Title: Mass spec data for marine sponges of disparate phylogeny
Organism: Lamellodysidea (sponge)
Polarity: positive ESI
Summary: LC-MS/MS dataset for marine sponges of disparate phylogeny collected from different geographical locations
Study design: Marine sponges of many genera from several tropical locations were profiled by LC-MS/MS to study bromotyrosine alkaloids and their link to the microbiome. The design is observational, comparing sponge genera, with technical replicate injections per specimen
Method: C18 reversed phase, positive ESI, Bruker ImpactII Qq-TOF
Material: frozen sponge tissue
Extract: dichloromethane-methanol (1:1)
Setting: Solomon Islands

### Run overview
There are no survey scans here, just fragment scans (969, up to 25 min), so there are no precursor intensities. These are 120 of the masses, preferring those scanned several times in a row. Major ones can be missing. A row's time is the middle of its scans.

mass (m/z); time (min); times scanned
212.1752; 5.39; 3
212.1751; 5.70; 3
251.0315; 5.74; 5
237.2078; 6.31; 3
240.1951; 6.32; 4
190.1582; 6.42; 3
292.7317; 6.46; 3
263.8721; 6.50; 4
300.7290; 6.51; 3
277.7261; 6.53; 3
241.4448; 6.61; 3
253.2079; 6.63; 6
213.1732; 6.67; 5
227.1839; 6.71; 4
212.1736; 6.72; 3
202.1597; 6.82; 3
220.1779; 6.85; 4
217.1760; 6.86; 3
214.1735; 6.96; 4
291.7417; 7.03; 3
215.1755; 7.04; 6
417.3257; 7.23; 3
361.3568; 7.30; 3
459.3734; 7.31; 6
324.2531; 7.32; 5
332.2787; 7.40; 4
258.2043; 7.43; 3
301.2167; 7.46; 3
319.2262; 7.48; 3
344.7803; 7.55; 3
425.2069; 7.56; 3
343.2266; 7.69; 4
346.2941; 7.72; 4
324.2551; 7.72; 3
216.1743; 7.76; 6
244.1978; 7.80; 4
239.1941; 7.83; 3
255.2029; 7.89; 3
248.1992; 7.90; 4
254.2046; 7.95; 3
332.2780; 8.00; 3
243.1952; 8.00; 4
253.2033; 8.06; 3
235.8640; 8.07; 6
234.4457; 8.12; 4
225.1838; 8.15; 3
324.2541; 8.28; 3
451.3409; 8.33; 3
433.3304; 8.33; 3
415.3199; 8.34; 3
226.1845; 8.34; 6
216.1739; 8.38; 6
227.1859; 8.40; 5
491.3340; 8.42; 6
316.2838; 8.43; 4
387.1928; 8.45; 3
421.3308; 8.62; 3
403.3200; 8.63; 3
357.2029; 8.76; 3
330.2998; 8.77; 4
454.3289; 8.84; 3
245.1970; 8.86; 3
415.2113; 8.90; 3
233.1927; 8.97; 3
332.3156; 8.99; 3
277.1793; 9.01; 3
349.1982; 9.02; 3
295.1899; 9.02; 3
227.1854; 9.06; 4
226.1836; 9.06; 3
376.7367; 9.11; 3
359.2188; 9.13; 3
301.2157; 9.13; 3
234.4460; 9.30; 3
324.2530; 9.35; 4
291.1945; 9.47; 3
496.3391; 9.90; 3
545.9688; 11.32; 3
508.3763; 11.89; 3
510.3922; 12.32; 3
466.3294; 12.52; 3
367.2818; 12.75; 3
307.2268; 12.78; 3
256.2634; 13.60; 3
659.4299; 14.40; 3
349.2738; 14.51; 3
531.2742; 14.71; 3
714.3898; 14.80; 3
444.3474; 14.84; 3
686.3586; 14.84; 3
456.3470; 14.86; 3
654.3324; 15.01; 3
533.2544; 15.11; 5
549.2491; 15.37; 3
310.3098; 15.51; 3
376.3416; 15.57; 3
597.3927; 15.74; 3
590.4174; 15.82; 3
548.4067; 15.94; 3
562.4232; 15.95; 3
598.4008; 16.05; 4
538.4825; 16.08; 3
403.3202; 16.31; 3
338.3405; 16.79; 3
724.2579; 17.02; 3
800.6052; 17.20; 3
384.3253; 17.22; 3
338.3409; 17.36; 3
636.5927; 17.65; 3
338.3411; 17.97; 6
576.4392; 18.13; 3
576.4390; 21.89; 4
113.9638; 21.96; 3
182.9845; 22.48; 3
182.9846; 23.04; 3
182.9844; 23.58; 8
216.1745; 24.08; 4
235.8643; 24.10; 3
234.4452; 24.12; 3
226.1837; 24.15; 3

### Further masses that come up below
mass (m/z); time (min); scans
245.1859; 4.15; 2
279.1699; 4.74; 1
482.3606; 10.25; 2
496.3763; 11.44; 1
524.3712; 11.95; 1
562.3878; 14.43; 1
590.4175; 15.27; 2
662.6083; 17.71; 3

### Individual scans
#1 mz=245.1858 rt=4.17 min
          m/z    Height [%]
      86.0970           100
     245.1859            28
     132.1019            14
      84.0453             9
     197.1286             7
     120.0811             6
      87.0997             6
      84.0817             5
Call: Level 2: Leucylleucine | C12H24N2O3 | [M+H]+ | CC(C)CC(N)C(=O)NC(CC(C)C)C(=O)O The spectrum does not separate it from H-Leu-Ile-OH (CCC(C)C(NC(=O)C(N)CC(C)C)C(=O)O). (Carboxylic acids and derivatives).
Peaks:
  245.1859 = precursor
  132.1019 = C6H14NO2+
  86.0970 = C5H12N+

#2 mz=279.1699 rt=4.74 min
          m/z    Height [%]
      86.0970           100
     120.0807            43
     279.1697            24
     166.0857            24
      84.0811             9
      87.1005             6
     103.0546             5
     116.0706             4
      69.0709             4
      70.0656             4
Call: Neutral formula C15H22N2O3 ([M+H]+); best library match H-Leu-Phe-OH, SMILES CC(C)CC(N)C(=O)NC(Cc1ccccc1)C(=O)O. No standard was run, so an isomer is possible. (Organic acids and derivatives > Carboxylic acids and derivatives).
Peaks:
  279.1697 = precursor
  166.0857 = C9H12NO2+
  116.0706 = C5H10NO2+
  86.0970 = C5H12N+
  84.0811 = C5H10N+
  70.0656 = C4H8N+

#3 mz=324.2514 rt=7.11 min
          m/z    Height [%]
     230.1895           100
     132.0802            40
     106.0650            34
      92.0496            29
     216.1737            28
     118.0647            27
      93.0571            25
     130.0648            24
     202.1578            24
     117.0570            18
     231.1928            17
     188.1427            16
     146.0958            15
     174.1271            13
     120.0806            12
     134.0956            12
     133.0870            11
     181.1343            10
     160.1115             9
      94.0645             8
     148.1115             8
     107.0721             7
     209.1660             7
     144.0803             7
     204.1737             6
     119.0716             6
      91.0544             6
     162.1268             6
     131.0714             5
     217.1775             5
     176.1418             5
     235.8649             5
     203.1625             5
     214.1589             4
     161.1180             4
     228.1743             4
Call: Ion C19H34NO3+, likely [M+H]+ of C19H33NO3; structure open.
Peaks:
  228.1743 = C16H22N+
  161.1180 = C8H17O3+
  118.0647 = C8H8N+
  117.0570 = C8H7N+•
  106.0650 = C7H8N+
  94.0645 = C6H8N+
  93.0571 = C6H7N+•
  92.0496 = C6H6N+
  91.0544 = C7H7+

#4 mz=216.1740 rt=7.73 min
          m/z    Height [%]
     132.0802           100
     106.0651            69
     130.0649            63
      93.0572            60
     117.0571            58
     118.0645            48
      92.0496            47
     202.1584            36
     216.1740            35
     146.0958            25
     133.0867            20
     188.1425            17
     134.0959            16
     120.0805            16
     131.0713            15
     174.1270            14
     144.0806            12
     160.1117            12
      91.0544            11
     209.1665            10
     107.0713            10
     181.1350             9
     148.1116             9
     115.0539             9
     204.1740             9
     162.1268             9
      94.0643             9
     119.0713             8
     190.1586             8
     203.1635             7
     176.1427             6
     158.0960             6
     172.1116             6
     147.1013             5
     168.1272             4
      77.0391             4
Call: Ion C15H22N+, likely [M+H]+ of C15H21N; structure open.
Peaks:
  118.0645 = C8H8N+ loss of C7H14
  117.0571 = C8H7N+•
  115.0539 = C9H7+
  106.0651 = C7H8N+
  94.0643 = C6H8N+
  93.0572 = C6H7N+•
  92.0496 = C6H6N+
  91.0544 = C7H7+
  77.0391 = C6H5+

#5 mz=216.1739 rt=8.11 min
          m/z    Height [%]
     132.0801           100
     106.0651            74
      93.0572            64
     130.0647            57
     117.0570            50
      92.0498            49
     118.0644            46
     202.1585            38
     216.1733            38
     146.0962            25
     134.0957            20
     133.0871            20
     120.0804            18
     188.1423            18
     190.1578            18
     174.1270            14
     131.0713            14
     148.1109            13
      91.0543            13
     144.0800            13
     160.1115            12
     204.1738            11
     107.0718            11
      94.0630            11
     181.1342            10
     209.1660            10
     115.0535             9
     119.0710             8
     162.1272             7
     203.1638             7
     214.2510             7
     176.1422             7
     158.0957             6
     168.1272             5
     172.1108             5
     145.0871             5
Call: Ion C15H22N+, likely [M+H]+ of C15H21N; structure open.
Peaks:
  118.0644 = C8H8N+ loss of C7H14
  117.0570 = C8H7N+•
  115.0535 = C9H7+
  106.0651 = C7H8N+
  93.0572 = C6H7N+•
  92.0498 = C6H6N+
  91.0543 = C7H7+

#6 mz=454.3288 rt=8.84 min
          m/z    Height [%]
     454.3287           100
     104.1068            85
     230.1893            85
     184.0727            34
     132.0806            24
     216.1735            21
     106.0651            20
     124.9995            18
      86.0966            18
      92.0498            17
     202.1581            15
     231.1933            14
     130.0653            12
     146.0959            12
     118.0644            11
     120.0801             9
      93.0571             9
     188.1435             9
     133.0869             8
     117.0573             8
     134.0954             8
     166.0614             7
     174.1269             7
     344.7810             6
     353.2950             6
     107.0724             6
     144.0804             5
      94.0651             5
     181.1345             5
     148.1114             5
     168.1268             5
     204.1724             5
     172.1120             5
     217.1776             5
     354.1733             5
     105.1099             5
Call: Probably LPC O-14:0, C22H48NO6P, as [M+H]+. A better scan would help confirm this.
Peaks:
  454.3287 = precursor
  184.0727 = C5H15NO4P+
  124.9995 = C2H6O4P+
  118.0644 = C8H8N+
  106.0651 = C7H8N+
  104.1068 = C5H14NO+
  94.0651 = C6H8N+
  93.0571 = C6H7N+•
  92.0498 = C6H6N+
  86.0966 = C5H12N+

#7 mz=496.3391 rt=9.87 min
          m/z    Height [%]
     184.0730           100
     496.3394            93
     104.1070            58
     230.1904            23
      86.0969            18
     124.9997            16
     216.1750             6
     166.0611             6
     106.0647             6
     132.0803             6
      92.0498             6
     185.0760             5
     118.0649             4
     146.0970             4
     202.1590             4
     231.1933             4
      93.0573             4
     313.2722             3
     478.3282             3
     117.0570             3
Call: Level 3: LPC 16:0 | C24H50NO7P | [M+H]+.
Peaks:
  496.3394 = precursor
  184.0730 = C5H15NO4P+
  124.9997 = C2H6O4P+
  118.0649 = C8H8N+
  106.0647 = C7H8N+
  104.1070 = C5H14NO+
  92.0498 = C6H6N+
  86.0969 = C5H12N+

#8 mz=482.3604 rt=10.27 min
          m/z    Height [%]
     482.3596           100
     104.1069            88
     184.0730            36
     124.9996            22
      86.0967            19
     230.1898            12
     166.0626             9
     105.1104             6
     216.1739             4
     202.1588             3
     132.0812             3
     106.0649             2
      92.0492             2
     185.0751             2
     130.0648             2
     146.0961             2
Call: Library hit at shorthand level: LPC O-16:0 | C24H52NO6P | [M+H]+. Compound class: ether lysophosphatidylcholine.
Peaks:
  482.3596 = precursor
  184.0730 = C5H15NO4P+
  166.0626 = C5H13NO3P+
  124.9996 = C2H6O4P+
  104.1069 = C5H14NO+
  86.0967 = C5H12N+

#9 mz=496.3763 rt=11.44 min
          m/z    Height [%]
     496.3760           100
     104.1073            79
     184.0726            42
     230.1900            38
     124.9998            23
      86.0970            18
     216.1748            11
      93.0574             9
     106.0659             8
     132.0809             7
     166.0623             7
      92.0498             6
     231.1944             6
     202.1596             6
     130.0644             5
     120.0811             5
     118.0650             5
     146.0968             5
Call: Probably LPC O-17:0, C25H54NO6P, as [M+H]+.
Peaks:
  496.3760 = precursor
  184.0726 = C5H15NO4P+
  166.0623 = C5H13NO3P+
  124.9998 = C2H6O4P+
  118.0650 = C8H8N+
  106.0659 = C7H8N+
  104.1073 = C5H14NO+
  93.0574 = C6H7N+•
  92.0498 = C6H6N+
  86.0970 = C5H12N+

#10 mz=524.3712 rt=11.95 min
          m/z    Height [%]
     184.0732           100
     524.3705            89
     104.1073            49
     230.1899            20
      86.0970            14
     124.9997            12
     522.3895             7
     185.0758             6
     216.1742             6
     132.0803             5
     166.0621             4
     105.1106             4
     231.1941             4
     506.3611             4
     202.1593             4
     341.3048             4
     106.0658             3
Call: Level 3: LPC 18:0 | C26H54NO7P | [M+H]+.
Peaks:
  524.3705 = precursor
  184.0732 = C5H15NO4P+
  124.9997 = C2H6O4P+
  104.1073 = C5H14NO+
  86.0970 = C5H12N+

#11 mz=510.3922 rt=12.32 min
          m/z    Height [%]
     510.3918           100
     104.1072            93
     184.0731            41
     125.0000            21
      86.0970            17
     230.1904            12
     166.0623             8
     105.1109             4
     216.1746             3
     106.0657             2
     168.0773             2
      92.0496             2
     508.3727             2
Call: LPC O-18:0, C26H56NO6P, [M+H]+ (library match). The spectrum gives chain length, not branching or attachment site. Compound class: ether lysophosphatidylcholine.
Peaks:
  510.3918 = precursor
  184.0731 = C5H15NO4P+
  166.0623 = C5H13NO3P+
  125.0000 = C2H6O4P+
  104.1072 = C5H14NO+
  86.0970 = C5H12N+

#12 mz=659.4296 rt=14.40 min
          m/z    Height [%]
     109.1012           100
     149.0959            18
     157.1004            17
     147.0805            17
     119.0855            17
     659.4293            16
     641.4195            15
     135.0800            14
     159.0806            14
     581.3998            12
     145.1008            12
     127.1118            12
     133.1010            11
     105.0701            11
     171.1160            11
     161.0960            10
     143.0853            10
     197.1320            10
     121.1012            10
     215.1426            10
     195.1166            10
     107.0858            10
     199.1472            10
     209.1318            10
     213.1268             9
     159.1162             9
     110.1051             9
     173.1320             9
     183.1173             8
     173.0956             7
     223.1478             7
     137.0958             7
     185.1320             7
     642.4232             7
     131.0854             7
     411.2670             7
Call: Fucoxanthin, C42H58O6, [M+H]+, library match (level 2). SMILES CC(=O)OC1CC(C)(C)C(=C=CC(C)=CC=CC(C)=CC=CC=C(C)C=CC=C(C)C(=O)CC23OC2(C)CC(O)CC3(C)C)C(C)(O)C1. Compound class: Lipids and lipid-like molecules > Prenol lipids.
Peaks:
  659.4293 = precursor
  411.2670 = C30H35O+
  223.1478 = C17H19+
  215.1426 = C15H19O+
  213.1268 = C15H17O+
  209.1318 = C16H17+
  199.1472 = C15H19+
  197.1320 = C15H17+
  195.1166 = C15H15+
  185.1320 = C14H17+
  183.1173 = C14H15+
  173.1320 = C13H17+
  173.0956 = C12H13O+
  171.1160 = C13H15+
  161.0960 = C11H13O+
  159.1162 = C12H15+
  159.0806 = C11H11O+
  157.1004 = C12H13+
  149.0959 = C10H13O+
  147.0805 = C10H11O+
  145.1008 = C11H13+
  143.0853 = C11H11+
  137.0958 = C9H13O+
  135.0800 = C9H11O+
  131.0854 = C10H11+
  127.1118 = C8H15O+
  121.1012 = C9H13+
  119.0855 = C9H11+
  109.1012 = C8H13+
  107.0858 = C8H11+
  105.0701 = C8H9+

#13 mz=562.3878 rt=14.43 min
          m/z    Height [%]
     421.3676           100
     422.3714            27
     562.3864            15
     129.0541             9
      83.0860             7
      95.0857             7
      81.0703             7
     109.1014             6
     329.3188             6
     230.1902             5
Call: [M+H]+ of LPE 24:2, C29H56NO7P (rule-based lipid annotation).
Peaks:
  562.3864 = precursor
  421.3676 = C27H49O3+
  329.3188 = C24H41+
  129.0541 = C6H9O3+
  109.1014 = C8H13+
  95.0857 = C7H11+
  83.0860 = C6H11+
  81.0703 = C6H9+

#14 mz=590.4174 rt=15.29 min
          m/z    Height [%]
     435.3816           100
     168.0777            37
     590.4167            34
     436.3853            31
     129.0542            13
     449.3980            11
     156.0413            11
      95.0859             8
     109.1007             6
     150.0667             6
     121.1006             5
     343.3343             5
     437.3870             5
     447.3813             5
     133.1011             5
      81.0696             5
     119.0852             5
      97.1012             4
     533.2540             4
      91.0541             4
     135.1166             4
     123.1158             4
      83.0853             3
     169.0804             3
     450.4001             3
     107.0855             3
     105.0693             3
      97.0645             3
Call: A weak lead: LPE 26:2, C31H60NO7P, [M+H]+.
Peaks:
  590.4167 = precursor
  449.3980 = C29H53O3+
  447.3813 = C29H51O3+
  435.3816 = C28H51O3+
  343.3343 = C25H43+
  168.0777 = C5H15NO3P+
  156.0413 = C3H11NO4P+
  129.0542 = C6H9O3+
  121.1006 = C9H13+
  119.0852 = C9H11+
  109.1007 = C8H13+
  97.1012 = C7H13+
  95.0859 = C7H11+
  81.0696 = C6H9+

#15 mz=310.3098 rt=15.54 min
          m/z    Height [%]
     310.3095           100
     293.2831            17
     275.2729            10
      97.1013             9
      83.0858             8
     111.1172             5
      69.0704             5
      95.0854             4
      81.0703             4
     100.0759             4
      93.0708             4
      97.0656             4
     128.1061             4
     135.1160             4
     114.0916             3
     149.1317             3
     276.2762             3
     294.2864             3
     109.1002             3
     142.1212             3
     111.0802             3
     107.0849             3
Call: Probably FA 20:1 amide, C20H39NO, as [M+H]+.
Peaks:
  310.3095 = precursor
  293.2831 = C20H37O+ loss of NH3
  275.2729 = C20H35+ loss of H2O + NH3
  149.1317 = C11H17+
  135.1160 = C10H15+
  128.1061 = C7H14NO+
  114.0916 = C6H12NO+
  111.1172 = C8H15+
  111.0802 = C7H11O+
  109.1002 = C8H13+
  107.0849 = C8H11+
  100.0759 = C5H10NO+
  97.1013 = C7H13+
  97.0656 = C6H9O+
  95.0854 = C7H11+
  93.0708 = C7H9+
  83.0858 = C6H11+
  81.0703 = C6H9+
  69.0704 = C5H9+

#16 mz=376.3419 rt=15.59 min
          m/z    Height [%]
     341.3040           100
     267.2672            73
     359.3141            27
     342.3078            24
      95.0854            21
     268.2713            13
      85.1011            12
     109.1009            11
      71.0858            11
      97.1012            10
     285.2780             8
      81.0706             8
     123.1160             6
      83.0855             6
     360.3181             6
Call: Tentative: MG 18:0 (C21H42O4, [M+NH4]+). Compound class: monoacylglycerol.
Peaks:
  341.3040 = C21H41O3+ loss of H2O + NH3
  285.2780 = C18H37O2+ loss of C3H9NO2
  267.2672 = C18H35O+
  123.1160 = C9H15+
  109.1009 = C8H13+
  97.1012 = C7H13+
  95.0854 = C7H11+
  85.1011 = C6H13+
  83.0855 = C6H11+
  81.0706 = C6H9+
  71.0858 = C5H11+

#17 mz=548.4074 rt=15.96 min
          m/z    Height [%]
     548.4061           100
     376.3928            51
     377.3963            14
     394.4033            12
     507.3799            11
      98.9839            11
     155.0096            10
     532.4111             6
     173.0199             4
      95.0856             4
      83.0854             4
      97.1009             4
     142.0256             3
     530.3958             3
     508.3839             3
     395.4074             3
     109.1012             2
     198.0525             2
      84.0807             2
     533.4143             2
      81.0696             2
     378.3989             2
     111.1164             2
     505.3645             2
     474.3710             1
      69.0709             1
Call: Probably LPE O-24:2, C29H58NO6P, as [M+H]+.
Peaks:
  548.4061 = precursor
  530.3958 = C29H57NO5P+ loss of H2O
  507.3799 = C27H56O6P+ loss of C2H3N
  394.4033 = C26H52NO+
  376.3928 = C26H50N+
  198.0525 = C5H13NO5P+
  155.0096 = C3H8O5P+
  142.0256 = C2H9NO4P+
  109.1012 = C8H13+
  98.9839 = H4O4P+
  97.1009 = C7H13+
  95.0856 = C7H11+
  84.0807 = C5H10N+
  83.0854 = C6H11+
  81.0696 = C6H9+

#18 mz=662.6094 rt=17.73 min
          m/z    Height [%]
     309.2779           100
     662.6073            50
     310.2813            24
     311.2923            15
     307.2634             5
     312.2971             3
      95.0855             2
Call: [M]+ of C42H80NO4; a weak lead is dimethyl-bis[2-[(Z)-octadec-9-enoyl]oxyethyl]azanium, CCCCCCCCC=CCCCCCCCC(=O)OCC[N+](C)(C)CCOC(=O)CCCCCCCC=CCCCCCCCC or something close to it. Likely class: Fatty Acyls.
Peaks:
  662.6073 = precursor
  309.2779 = C20H37O2+
  307.2634 = C20H35O2+

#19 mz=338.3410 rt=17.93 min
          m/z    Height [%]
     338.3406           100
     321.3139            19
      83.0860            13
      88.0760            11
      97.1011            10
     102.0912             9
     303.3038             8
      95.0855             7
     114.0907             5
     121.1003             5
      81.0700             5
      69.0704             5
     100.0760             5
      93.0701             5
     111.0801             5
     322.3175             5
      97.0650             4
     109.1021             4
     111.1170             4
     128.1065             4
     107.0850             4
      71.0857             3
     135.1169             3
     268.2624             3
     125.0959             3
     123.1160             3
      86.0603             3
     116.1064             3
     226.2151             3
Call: [M+H]+ of C22H43NO. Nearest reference: FA 22:1 amide; the fit is partial. The chain is known only by its carbons and double bonds. Compound class: fatty acid amide.
Peaks:
  338.3406 = precursor
  321.3139 = C22H41O+ loss of NH3
  303.3038 = C22H39+ loss of H2O + NH3
  268.2624 = C17H34NO+ loss of C5H10
  135.1169 = C10H15+
  128.1065 = C7H14NO+
  125.0959 = C8H13O+
  123.1160 = C9H15+
  121.1003 = C9H13+
  114.0907 = C6H12NO+
  111.1170 = C8H15+
  111.0801 = C7H11O+
  107.0850 = C8H11+
  100.0760 = C5H10NO+
  97.1011 = C7H13+
  97.0650 = C6H9O+
  95.0855 = C7H11+
  93.0701 = C7H9+
  86.0603 = C4H8NO+
  83.0860 = C6H11+
  81.0700 = C6H9+
  71.0857 = C5H11+
  69.0704 = C5H9+

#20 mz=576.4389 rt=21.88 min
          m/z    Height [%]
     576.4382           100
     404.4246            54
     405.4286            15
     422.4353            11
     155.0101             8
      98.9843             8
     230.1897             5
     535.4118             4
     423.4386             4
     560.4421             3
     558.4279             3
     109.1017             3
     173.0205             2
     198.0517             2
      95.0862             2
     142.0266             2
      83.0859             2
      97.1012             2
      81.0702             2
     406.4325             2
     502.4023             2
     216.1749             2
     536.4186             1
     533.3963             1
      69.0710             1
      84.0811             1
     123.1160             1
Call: Formula only (level 4): C31H62NO6P, [M+H]+.
Peaks:
  576.4382 = precursor
  558.4279 = C31H61NO5P+ loss of H2O
  535.4118 = C29H60O6P+ loss of C2H3N
  422.4353 = C28H56NO+
  404.4246 = C28H54N+
  198.0517 = C5H13NO5P+
  173.0205 = C3H10O6P+
  155.0101 = C3H8O5P+
  142.0266 = C2H9NO4P+
  109.1017 = C8H13+
  98.9843 = H4O4P+
  95.0862 = C7H11+
  83.0859 = C6H11+

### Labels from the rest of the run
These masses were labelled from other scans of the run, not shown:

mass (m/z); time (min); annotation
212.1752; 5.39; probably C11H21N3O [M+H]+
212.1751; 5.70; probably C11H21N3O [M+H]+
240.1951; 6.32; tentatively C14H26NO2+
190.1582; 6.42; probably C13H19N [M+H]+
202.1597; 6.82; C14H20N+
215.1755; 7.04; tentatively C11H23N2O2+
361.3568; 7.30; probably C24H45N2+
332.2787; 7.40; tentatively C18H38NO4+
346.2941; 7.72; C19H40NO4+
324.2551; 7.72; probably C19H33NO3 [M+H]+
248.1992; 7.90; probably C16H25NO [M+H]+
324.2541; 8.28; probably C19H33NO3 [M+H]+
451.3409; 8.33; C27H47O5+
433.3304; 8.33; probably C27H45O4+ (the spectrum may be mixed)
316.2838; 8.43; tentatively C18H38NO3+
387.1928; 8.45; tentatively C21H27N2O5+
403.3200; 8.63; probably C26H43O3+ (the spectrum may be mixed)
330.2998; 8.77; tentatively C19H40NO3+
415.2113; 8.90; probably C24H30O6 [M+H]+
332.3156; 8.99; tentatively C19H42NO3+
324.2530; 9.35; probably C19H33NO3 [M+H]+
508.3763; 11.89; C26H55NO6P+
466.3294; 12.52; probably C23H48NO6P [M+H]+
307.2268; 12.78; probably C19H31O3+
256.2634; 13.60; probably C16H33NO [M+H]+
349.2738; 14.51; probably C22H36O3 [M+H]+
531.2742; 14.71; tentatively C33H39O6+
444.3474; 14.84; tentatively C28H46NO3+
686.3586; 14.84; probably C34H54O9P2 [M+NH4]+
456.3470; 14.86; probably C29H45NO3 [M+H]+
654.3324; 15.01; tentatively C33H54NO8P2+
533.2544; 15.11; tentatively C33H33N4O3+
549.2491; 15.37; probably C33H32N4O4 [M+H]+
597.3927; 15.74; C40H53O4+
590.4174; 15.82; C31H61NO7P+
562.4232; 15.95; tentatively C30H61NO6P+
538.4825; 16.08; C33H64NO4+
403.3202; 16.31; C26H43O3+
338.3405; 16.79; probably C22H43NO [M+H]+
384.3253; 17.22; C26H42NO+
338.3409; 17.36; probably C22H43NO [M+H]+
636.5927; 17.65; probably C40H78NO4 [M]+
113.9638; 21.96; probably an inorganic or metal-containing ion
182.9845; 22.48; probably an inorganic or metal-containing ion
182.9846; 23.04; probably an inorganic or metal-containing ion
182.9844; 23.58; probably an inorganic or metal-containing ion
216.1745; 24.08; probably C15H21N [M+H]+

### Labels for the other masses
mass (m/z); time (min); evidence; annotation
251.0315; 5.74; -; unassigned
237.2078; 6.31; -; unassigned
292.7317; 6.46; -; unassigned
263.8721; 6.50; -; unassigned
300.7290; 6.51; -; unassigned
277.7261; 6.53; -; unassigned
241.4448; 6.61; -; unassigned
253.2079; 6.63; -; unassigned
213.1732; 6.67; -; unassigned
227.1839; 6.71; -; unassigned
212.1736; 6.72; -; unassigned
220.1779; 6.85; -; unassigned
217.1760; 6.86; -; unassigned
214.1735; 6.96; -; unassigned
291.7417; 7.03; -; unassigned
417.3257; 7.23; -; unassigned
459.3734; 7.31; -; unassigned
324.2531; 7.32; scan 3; probably C19H33NO3 [M+H]+
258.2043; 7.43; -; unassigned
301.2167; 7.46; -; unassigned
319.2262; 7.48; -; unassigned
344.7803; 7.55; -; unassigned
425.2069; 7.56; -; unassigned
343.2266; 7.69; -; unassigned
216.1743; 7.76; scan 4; probably C15H21N [M+H]+
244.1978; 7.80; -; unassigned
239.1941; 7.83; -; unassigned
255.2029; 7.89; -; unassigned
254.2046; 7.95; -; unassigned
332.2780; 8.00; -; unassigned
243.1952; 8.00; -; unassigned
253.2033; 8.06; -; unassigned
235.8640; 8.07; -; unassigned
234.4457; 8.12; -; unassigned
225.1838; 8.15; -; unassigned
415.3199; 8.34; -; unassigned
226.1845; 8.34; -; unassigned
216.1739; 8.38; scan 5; probably C15H21N [M+H]+
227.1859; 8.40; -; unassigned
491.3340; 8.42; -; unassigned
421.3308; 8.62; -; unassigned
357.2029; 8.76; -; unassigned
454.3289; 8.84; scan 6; likely LPC O-14:0, C22H48NO6P [M+H]+
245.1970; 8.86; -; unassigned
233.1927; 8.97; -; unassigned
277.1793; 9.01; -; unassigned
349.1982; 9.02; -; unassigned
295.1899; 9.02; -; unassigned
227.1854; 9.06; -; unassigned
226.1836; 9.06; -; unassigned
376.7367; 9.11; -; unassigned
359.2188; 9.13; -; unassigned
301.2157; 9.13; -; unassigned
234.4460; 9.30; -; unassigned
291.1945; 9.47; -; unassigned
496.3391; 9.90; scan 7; LPC 16:0, C24H50NO7P [M+H]+
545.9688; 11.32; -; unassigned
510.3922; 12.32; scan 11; putatively LPC O-18:0, C26H56NO6P [M+H]+
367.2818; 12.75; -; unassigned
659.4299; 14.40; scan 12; putatively Fucoxanthin, C42H58O6 [M+H]+
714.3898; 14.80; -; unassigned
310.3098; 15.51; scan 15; likely FA 20:1 amide, C20H39NO [M+H]+, usually a lab contaminant
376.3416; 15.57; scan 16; tentatively MG 18:0 or an isomer, C21H42O4 [M+NH4]+
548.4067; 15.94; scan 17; likely LPE O-24:2, C29H58NO6P [M+H]+
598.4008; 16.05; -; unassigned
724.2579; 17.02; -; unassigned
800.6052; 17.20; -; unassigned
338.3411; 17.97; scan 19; tentatively FA 22:1 amide or an isomer, C22H43NO [M+H]+, usually a lab contaminant
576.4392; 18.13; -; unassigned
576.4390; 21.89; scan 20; probably C31H62NO6P [M+H]+
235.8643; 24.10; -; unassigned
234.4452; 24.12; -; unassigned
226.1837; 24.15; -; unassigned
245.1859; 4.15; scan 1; putatively Leucylleucine or an isomer, C12H24N2O3 [M+H]+
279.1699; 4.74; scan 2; putatively H-Leu-Phe-OH or an isomer, C15H22N2O3 [M+H]+
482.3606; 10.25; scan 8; putatively LPC O-16:0, C24H52NO6P [M+H]+
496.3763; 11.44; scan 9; likely LPC O-17:0, C25H54NO6P [M+H]+
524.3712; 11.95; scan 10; LPC 18:0, C26H54NO7P [M+H]+
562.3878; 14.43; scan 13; LPE 24:2, C29H56NO7P [M+H]+
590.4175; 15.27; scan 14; tentatively LPE 26:2, C31H60NO7P [M+H]+
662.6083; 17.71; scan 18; tentatively dimethyl-bis[2-[(Z)-octadec-9-enoyl]oxyethyl]azanium or an isomer, C42H80NO4 [M]+, usually a lab contaminant

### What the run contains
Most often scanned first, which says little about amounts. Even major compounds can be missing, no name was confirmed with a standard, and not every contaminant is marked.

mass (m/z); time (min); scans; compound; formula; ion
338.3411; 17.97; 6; tentatively FA 22:1 amide or an isomer, usually a lab contaminant; C22H43NO; [M+H]+
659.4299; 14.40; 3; putatively Fucoxanthin; C42H58O6; [M+H]+
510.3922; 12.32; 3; putatively LPC O-18:0; C26H56NO6P; [M+H]+
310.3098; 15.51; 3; likely FA 20:1 amide, usually a lab contaminant; C20H39NO; [M+H]+
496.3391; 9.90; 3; LPC 16:0; C24H50NO7P; [M+H]+
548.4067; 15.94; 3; likely LPE O-24:2; C29H58NO6P; [M+H]+
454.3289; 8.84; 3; likely LPC O-14:0; C22H48NO6P; [M+H]+
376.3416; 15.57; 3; tentatively MG 18:0 or an isomer; C21H42O4; [M+NH4]+
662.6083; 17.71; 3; tentatively dimethyl-bis[2-[(Z)-octadec-9-enoyl]oxyethyl]azanium or an isomer, usually a lab contaminant; C42H80NO4; [M]+
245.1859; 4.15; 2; putatively Leucylleucine or an isomer; C12H24N2O3; [M+H]+
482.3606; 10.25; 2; putatively LPC O-16:0; C24H52NO6P; [M+H]+
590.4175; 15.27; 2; tentatively LPE 26:2; C31H60NO7P; [M+H]+
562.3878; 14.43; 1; LPE 24:2; C29H56NO7P; [M+H]+
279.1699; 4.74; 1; putatively H-Leu-Phe-OH or an isomer; C15H22N2O3; [M+H]+
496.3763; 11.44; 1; likely LPC O-17:0; C25H54NO6P; [M+H]+
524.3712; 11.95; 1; LPC 18:0; C26H54NO7P; [M+H]+